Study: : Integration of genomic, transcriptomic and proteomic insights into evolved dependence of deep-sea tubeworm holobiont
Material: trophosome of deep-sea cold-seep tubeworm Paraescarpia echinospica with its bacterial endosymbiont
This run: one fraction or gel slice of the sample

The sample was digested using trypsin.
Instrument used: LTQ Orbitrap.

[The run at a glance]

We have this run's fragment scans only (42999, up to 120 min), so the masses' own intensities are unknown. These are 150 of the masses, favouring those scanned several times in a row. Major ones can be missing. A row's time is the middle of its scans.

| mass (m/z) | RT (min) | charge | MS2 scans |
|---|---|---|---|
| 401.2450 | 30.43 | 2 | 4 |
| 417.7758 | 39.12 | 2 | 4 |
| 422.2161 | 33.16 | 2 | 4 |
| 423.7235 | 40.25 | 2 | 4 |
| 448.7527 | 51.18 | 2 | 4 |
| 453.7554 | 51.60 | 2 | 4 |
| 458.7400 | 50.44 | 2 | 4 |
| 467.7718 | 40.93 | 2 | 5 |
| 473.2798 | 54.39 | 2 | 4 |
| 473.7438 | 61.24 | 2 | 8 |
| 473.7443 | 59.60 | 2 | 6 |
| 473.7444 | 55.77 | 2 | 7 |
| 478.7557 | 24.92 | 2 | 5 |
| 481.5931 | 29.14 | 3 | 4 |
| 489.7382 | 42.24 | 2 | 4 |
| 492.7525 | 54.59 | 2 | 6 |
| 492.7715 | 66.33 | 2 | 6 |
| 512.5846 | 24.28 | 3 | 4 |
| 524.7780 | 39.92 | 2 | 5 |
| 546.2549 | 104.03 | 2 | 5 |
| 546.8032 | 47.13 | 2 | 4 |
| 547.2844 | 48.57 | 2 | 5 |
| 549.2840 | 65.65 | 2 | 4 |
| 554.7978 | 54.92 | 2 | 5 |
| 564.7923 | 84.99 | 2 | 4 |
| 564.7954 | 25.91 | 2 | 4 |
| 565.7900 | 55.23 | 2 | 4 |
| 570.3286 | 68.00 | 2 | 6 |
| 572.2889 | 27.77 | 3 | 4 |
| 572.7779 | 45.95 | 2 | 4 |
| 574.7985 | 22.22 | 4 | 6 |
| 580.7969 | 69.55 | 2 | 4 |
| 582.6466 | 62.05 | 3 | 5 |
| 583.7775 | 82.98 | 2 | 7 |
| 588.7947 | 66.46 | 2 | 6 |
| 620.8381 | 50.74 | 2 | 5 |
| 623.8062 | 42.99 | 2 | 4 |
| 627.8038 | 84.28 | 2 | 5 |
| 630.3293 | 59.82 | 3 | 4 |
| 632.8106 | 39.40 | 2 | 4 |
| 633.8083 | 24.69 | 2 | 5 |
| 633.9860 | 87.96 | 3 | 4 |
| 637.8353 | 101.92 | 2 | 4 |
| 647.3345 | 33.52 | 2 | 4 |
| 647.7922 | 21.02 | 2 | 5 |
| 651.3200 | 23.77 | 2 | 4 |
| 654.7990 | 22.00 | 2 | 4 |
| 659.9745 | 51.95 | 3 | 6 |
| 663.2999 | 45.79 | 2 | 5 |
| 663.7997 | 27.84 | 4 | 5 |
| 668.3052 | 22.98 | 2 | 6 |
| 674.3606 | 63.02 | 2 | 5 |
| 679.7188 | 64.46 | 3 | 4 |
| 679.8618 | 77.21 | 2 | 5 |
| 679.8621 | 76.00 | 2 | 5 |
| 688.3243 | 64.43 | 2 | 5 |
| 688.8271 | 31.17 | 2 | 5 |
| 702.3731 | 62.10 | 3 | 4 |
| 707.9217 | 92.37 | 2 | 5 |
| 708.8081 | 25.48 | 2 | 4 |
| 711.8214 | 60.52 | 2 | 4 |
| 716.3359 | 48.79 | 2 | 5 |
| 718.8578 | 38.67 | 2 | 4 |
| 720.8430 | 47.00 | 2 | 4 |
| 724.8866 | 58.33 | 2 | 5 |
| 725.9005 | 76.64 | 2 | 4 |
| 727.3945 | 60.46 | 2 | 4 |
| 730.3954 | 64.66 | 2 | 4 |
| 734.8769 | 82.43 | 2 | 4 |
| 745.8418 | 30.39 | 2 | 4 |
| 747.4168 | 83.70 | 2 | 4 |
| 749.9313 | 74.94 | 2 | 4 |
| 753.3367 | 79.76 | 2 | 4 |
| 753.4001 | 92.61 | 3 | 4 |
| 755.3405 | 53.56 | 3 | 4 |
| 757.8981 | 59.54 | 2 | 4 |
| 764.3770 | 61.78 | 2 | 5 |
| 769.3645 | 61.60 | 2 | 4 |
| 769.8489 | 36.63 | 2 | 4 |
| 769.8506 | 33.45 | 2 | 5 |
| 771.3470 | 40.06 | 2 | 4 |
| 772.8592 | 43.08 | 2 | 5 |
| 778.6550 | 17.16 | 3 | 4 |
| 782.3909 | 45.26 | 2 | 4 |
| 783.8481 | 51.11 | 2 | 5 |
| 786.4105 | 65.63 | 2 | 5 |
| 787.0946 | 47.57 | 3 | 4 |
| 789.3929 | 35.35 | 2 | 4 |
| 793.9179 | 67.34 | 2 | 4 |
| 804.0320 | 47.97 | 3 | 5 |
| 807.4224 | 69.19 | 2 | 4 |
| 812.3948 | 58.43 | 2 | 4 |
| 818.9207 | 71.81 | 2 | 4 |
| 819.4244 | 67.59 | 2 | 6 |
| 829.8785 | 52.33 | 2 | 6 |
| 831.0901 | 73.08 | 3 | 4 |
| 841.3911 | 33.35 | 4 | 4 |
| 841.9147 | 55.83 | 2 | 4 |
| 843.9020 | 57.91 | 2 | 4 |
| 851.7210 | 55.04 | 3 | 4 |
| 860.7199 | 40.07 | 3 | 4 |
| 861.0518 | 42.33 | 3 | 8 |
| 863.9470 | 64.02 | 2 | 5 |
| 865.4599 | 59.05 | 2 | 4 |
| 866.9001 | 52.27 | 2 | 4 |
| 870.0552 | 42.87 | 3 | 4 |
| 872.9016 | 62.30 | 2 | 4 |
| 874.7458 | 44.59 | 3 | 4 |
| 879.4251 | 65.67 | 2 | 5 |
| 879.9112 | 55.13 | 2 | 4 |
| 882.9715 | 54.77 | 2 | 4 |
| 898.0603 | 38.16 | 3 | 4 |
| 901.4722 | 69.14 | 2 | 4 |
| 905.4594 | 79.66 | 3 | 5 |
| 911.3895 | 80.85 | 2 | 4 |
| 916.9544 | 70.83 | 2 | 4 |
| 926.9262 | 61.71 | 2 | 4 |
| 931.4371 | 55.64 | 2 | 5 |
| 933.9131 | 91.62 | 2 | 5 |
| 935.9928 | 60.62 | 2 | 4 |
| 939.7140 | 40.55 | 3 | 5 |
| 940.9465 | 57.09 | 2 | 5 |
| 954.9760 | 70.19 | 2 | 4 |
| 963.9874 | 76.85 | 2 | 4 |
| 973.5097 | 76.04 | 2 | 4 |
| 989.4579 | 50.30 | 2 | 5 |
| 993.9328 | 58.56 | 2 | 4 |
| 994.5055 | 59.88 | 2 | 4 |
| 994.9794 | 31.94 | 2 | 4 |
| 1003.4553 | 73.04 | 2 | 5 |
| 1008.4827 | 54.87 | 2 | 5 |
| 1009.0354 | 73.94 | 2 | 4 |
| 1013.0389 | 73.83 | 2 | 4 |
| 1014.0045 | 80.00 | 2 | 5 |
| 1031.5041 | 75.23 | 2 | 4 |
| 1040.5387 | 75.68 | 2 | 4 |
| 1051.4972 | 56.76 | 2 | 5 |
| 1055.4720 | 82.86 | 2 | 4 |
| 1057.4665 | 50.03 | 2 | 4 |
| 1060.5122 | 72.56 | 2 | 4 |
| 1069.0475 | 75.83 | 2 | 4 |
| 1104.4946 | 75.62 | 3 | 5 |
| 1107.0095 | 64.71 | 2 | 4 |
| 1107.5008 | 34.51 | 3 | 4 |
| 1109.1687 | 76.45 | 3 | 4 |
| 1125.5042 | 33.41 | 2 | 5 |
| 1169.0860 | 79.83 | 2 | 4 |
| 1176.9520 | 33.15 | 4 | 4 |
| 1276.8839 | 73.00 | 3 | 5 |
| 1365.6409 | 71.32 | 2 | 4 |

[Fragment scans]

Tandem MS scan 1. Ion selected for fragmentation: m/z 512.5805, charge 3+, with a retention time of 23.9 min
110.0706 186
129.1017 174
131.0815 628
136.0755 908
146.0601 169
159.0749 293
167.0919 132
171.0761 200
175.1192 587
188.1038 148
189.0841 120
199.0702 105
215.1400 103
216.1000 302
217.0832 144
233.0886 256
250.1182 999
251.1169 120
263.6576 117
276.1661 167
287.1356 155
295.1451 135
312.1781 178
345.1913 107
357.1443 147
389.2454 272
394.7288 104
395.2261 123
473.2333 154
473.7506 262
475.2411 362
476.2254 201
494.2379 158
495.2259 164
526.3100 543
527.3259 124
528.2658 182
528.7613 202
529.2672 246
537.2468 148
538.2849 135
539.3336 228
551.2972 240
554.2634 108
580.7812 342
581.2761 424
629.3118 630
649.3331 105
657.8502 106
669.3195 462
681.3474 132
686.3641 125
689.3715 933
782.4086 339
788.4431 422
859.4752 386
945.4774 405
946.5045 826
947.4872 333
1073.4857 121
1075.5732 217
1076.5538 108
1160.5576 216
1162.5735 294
Peptide: SANTSESAVYHLTR
Confidence: 0.90
Assignments:
mz,ion
110.0706,Imm-H
131.0815,a2
136.0755,Imm-Y
159.0749,b2
175.1192,y1
199.0702,internal SE-H2O
215.1400,internal LT
217.0832,internal SE
263.6576,y4(2+)
276.1661,y2
287.1356,internal ANT
345.1913,y5(2+)
357.1443,b4-NH3
389.2454,y3
394.7288,y6(2+)
473.7506,y8(2+)
526.3100,y4
529.2672,y9-H2O(2+)
538.2849,y9(2+)
689.3715,y5
788.4431,y6
859.4752,y7
946.5045,y8
1075.5732,y9
1162.5735,y10

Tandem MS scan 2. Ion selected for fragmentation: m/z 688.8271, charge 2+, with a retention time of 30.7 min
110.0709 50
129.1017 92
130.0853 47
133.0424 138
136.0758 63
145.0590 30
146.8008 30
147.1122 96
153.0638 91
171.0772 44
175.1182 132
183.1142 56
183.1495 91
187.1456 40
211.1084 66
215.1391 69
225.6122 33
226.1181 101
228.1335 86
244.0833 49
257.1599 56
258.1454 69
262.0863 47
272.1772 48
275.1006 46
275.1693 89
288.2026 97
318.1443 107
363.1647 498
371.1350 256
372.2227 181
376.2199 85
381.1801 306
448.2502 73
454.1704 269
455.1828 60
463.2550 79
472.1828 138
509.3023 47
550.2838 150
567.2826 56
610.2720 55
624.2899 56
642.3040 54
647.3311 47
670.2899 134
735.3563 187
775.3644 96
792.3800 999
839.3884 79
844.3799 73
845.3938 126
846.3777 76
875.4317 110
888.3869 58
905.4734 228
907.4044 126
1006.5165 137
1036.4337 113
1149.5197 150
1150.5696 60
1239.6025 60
Peptide: (-17.03)-QVC(+57.02)TLGGQSSTQK
Confidence: 0.99
Assignments:
mz,ion
129.1017,y1-H2O
130.0853,y1-NH3
133.0424,Imm-C(cam)
147.1122,y1
183.1142,a2
187.1456,internal TL-CO
211.1084,b2
215.1391,internal TL
228.1335,internal LGG
257.1599,y2-H2O
258.1454,y2-NH3
262.0863,internal C(+57.02)T
275.1693,y2
371.1350,b3
376.2199,y3
454.1704,b4-H2O
463.2550,y4
472.1828,b4
550.2838,y5
624.2899,b6-H2O
642.3040,b6
735.3563,y7
775.3644,y8-NH3
792.3800,y8
905.4734,y9
1006.5165,y10
1149.5197,y11-NH3

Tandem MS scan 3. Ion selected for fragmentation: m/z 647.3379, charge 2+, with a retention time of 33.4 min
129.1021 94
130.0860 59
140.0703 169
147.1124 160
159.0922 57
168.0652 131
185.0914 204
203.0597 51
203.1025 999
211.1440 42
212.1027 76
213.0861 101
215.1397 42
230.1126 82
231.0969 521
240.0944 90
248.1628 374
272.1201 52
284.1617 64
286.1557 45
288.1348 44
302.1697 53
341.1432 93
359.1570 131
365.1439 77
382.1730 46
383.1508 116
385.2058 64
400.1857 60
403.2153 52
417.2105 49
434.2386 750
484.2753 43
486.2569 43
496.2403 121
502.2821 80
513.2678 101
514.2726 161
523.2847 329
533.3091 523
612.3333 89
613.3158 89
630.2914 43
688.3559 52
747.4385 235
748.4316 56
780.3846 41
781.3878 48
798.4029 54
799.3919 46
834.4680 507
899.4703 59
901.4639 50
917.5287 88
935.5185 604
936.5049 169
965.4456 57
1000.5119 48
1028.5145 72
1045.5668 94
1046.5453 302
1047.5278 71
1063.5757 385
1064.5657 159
Peptide: TEQTSTIVWTK
Confidence: 0.99
Assignments:
mz,ion
129.1021,y1-H2O
130.0860,y1-NH3
147.1124,y1
159.0922,Imm-W
203.1025,a2
212.1027,internal QT-H2O
213.0861,b2-H2O
215.1397,internal TI
230.1126,internal QT
231.0969,b2
248.1628,y2
284.1617,internal STI-H2O
286.1557,internal VW
288.1348,internal WT
302.1697,internal STI
341.1432,b3-H2O
359.1570,b3
403.2153,internal TSTI
417.2105,y3-NH3
434.2386,y3
523.2847,y9-H2O(2+)
533.3091,y4
747.4385,y6
834.4680,y7
935.5185,y8
1045.5668,y9-H2O
1046.5453,y9-NH3
1063.5757,y9

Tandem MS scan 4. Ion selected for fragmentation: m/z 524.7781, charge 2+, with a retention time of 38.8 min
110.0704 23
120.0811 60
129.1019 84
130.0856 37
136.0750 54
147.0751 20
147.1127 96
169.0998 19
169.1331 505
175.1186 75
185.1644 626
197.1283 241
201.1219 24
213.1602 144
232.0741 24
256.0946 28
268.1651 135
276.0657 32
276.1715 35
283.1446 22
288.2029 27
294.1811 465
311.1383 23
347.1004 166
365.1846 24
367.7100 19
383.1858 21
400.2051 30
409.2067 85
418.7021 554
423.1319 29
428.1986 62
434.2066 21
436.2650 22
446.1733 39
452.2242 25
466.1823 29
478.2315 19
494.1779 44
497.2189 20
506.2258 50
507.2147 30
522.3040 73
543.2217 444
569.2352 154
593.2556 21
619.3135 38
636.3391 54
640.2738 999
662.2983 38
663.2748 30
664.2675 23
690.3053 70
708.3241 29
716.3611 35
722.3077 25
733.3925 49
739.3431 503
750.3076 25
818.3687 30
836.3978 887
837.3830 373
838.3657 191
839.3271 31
Peptide: LVPVAC(+57.02)DFK
Confidence: 0.99
Assignments:
mz,ion
120.0811,Imm-F
129.1019,y1-H2O
130.0856,y1-NH3
147.1127,y1
169.1331,internal VP-CO
185.1644,a2
197.1283,internal VP
213.1602,b2
232.0741,internal AC(+57.02)
268.1651,internal PVA
276.0657,internal C(+57.02)D
276.1715,y2-H2O
294.1811,y2
347.1004,internal AC(+57.02)D
409.2067,y3
418.7021,y7(2+)
423.1319,internal C(+57.02)DF
428.1986,internal PVAC(+57.02)
446.1733,internal VAC(+57.02)D
543.2217,internal PVAC(+57.02)D
569.2352,y4
640.2738,y5
739.3431,y6
836.3978,y7

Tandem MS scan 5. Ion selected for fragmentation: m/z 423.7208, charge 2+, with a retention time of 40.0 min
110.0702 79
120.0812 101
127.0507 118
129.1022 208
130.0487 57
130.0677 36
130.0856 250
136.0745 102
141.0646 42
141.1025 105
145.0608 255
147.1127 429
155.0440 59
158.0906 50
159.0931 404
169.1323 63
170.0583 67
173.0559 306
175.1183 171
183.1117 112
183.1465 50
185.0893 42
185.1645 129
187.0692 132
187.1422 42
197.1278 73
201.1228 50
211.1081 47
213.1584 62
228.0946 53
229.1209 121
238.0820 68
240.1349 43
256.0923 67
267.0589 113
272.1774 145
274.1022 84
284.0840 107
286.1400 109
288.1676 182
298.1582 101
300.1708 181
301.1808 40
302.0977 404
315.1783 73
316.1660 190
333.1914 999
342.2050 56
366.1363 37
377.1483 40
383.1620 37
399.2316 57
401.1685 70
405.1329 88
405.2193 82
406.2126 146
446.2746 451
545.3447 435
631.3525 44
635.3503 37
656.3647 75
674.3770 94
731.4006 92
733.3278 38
Peptide: DGEVLWK
Confidence: 0.99
Assignments:
mz,ion
129.1022,y1-H2O
130.0856,y1-NH3
145.0608,a2
147.1127,y1
155.0440,b2-H2O
159.0931,Imm-W
173.0559,b2
185.1645,internal VL-CO
187.0692,internal GE
213.1584,internal VL
272.1774,internal LW-CO
274.1022,a3
284.0840,b3-H2O
286.1400,internal GEV
300.1708,internal LW
302.0977,b3
315.1783,y2-H2O
316.1660,y2-NH3
333.1914,y2
401.1685,b4
446.2746,y3
545.3447,y4
674.3770,y5
731.4006,y6

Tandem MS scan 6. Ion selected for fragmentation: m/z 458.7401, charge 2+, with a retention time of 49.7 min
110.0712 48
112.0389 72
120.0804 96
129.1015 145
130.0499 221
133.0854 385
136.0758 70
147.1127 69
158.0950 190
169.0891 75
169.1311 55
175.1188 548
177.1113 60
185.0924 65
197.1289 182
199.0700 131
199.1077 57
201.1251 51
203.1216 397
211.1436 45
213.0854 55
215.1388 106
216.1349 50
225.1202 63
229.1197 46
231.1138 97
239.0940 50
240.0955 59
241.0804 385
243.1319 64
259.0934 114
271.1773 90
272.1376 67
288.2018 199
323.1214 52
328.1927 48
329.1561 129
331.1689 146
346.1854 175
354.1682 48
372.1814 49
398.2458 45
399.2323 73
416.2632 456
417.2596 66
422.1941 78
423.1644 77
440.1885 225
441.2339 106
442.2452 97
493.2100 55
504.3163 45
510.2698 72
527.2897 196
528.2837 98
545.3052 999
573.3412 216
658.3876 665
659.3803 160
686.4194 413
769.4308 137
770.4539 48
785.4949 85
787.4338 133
Peptide: (+42.01)-SELEQLR
Confidence: 0.90
Assignments:
mz,ion
130.0499,b1
158.0950,y1-NH3
175.1188,y1
241.0804,b2-H2O
259.0934,b2
271.1773,y2-NH3
288.2018,y2
354.1682,b3-H2O
372.1814,b3
399.2323,y3-NH3
416.2632,y3
527.2897,y4-H2O
528.2837,y4-NH3
545.3052,y4
658.3876,y5
769.4308,y6-H2O
787.4338,y6

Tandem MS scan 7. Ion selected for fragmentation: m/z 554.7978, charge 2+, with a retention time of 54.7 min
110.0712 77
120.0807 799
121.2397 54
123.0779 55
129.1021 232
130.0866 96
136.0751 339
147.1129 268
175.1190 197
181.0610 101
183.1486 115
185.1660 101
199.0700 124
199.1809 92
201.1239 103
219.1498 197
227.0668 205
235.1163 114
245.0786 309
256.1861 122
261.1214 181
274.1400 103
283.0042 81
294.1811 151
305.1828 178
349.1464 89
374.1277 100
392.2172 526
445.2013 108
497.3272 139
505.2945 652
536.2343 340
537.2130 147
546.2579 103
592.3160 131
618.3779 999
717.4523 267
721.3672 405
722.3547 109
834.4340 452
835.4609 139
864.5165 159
Peptide: EDFVLLSGTK
Confidence: 0.99
Assignments:
mz,ion
120.0807,Imm-F
129.1021,y1-H2O
130.0866,y1-NH3
147.1129,y1
201.1239,internal LS
227.0668,b2-H2O
245.0786,b2
305.1828,y3
374.1277,b3-H2O
392.2172,y4
505.2945,y5
618.3779,y6
717.4523,y7
864.5165,y8

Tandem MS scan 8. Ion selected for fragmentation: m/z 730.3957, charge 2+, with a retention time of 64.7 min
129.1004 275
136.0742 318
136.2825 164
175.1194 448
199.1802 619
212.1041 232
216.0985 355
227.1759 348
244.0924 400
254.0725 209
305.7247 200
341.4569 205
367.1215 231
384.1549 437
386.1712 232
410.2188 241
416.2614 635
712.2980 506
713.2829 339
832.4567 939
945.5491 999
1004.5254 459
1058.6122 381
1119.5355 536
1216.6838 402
Peptide: NEGTIISLTDGIAR
Confidence: 0.90
Assignments:
mz,ion
175.1194,y1
199.1802,internal II-CO
216.0985,a2
227.1759,internal II
244.0924,b2
384.1549,b4-H2O
416.2614,y4
832.4567,y8
945.5491,y9
1058.6122,y10
1216.6838,y12

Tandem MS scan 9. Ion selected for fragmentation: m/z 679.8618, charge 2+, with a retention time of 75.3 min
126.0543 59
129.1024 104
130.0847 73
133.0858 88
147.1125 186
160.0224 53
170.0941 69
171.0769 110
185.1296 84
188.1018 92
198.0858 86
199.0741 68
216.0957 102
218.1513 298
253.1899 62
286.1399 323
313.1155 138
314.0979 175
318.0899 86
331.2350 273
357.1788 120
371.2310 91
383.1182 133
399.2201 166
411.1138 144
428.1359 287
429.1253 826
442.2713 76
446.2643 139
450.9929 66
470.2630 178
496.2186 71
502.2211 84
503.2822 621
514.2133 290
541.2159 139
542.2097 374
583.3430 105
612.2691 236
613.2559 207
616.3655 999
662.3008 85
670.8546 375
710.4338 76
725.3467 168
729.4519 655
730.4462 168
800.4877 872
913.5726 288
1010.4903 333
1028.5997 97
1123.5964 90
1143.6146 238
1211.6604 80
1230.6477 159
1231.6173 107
Peptide: QSDDLAILGDLAK
Confidence: 0.99
Assignments:
mz,ion
129.1024,y1-H2O
130.0847,y1-NH3
147.1125,y1
185.1296,internal LA
188.1018,a2
198.0858,b2-H2O
199.0741,b2-NH3
216.0957,b2
218.1513,y2
286.1399,internal LGD
313.1155,b3-H2O
314.0979,b3-NH3
331.2350,y3
357.1788,internal GDLA
428.1359,b4-H2O
429.1253,b4-NH3
446.2643,y4
503.2822,y5
542.2097,b5-NH3
612.2691,b6-H2O
616.3655,y6
670.8546,prec-H2O(2+)
725.3467,b7-H2O
729.4519,y7
800.4877,y8
913.5726,y9
1010.4903,b10-H2O
1028.5997,y10
1143.6146,y11
1230.6477,y12

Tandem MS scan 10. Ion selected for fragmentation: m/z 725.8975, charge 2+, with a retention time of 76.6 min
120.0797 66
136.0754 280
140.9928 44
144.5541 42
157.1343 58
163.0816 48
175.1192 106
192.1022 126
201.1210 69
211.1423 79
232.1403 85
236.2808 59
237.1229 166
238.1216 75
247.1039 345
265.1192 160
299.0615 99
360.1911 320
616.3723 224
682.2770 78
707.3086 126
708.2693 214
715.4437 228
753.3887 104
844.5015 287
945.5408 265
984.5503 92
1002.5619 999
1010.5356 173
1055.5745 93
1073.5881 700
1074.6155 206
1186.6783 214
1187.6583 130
Peptide: YTLAGTEVSALLGR
Confidence: 0.99
Assignments:
mz,ion
136.0754,Imm-Y
175.1192,y1
232.1403,y2
237.1229,a2
247.1039,b2-H2O
265.1192,b2
360.1911,b3-H2O
616.3723,y6
715.4437,y7
844.5015,y8
945.5408,y9
984.5503,y10-H2O
1002.5619,y10
1055.5745,y11-H2O
1073.5881,y11
1186.6783,y12

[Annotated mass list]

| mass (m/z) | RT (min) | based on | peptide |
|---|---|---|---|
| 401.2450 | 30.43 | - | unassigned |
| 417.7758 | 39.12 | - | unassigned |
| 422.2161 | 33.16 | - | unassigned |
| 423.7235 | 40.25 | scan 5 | DGEVLWK |
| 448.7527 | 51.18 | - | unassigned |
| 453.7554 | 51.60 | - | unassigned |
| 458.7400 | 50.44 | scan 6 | (+42.01)-SELEQLR |
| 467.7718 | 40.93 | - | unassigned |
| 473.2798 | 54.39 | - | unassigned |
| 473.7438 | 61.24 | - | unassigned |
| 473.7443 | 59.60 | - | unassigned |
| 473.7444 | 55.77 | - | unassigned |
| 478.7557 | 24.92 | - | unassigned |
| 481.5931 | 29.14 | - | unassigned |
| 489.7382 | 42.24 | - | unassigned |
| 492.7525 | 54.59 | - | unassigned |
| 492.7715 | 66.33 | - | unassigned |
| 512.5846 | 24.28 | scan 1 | SANTSESAVYHLTR |
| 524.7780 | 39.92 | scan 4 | LVPVAC(+57.02)DFK |
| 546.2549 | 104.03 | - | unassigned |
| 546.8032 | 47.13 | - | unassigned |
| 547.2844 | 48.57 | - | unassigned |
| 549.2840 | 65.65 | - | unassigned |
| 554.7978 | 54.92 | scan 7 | EDFVLLSGTK |
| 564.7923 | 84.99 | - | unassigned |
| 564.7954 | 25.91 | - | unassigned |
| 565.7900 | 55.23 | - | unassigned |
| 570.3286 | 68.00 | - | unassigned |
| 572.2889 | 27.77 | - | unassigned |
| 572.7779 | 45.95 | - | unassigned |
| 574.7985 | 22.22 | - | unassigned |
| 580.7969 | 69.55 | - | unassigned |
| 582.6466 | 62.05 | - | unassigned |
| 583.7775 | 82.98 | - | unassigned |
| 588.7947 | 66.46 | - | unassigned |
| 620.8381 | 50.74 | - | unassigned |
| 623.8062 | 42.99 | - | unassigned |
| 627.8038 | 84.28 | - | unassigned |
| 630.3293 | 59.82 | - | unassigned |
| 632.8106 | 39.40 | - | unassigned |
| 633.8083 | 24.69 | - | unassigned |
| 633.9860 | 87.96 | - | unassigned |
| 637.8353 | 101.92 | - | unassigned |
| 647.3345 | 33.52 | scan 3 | TEQTSTIVWTK |
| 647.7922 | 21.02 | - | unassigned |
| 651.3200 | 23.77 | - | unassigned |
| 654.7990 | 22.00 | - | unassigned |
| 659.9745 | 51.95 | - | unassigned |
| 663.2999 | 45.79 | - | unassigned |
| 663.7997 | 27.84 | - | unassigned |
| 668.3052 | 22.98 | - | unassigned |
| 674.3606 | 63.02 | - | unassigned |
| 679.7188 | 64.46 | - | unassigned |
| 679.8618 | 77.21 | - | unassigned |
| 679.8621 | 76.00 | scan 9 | QSDDLAILGDLAK |
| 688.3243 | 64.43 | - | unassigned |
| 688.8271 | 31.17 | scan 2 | (-17.03)-QVC(+57.02)TLGGQSSTQK |
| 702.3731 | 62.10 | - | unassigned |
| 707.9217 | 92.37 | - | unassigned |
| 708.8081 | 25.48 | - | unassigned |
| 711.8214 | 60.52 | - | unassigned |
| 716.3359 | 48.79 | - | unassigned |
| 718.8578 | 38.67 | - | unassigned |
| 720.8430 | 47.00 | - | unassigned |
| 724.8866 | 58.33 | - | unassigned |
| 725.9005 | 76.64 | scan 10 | YTLAGTEVSALLGR |
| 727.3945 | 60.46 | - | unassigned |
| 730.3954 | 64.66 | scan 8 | NEGTIISLTDGIAR |
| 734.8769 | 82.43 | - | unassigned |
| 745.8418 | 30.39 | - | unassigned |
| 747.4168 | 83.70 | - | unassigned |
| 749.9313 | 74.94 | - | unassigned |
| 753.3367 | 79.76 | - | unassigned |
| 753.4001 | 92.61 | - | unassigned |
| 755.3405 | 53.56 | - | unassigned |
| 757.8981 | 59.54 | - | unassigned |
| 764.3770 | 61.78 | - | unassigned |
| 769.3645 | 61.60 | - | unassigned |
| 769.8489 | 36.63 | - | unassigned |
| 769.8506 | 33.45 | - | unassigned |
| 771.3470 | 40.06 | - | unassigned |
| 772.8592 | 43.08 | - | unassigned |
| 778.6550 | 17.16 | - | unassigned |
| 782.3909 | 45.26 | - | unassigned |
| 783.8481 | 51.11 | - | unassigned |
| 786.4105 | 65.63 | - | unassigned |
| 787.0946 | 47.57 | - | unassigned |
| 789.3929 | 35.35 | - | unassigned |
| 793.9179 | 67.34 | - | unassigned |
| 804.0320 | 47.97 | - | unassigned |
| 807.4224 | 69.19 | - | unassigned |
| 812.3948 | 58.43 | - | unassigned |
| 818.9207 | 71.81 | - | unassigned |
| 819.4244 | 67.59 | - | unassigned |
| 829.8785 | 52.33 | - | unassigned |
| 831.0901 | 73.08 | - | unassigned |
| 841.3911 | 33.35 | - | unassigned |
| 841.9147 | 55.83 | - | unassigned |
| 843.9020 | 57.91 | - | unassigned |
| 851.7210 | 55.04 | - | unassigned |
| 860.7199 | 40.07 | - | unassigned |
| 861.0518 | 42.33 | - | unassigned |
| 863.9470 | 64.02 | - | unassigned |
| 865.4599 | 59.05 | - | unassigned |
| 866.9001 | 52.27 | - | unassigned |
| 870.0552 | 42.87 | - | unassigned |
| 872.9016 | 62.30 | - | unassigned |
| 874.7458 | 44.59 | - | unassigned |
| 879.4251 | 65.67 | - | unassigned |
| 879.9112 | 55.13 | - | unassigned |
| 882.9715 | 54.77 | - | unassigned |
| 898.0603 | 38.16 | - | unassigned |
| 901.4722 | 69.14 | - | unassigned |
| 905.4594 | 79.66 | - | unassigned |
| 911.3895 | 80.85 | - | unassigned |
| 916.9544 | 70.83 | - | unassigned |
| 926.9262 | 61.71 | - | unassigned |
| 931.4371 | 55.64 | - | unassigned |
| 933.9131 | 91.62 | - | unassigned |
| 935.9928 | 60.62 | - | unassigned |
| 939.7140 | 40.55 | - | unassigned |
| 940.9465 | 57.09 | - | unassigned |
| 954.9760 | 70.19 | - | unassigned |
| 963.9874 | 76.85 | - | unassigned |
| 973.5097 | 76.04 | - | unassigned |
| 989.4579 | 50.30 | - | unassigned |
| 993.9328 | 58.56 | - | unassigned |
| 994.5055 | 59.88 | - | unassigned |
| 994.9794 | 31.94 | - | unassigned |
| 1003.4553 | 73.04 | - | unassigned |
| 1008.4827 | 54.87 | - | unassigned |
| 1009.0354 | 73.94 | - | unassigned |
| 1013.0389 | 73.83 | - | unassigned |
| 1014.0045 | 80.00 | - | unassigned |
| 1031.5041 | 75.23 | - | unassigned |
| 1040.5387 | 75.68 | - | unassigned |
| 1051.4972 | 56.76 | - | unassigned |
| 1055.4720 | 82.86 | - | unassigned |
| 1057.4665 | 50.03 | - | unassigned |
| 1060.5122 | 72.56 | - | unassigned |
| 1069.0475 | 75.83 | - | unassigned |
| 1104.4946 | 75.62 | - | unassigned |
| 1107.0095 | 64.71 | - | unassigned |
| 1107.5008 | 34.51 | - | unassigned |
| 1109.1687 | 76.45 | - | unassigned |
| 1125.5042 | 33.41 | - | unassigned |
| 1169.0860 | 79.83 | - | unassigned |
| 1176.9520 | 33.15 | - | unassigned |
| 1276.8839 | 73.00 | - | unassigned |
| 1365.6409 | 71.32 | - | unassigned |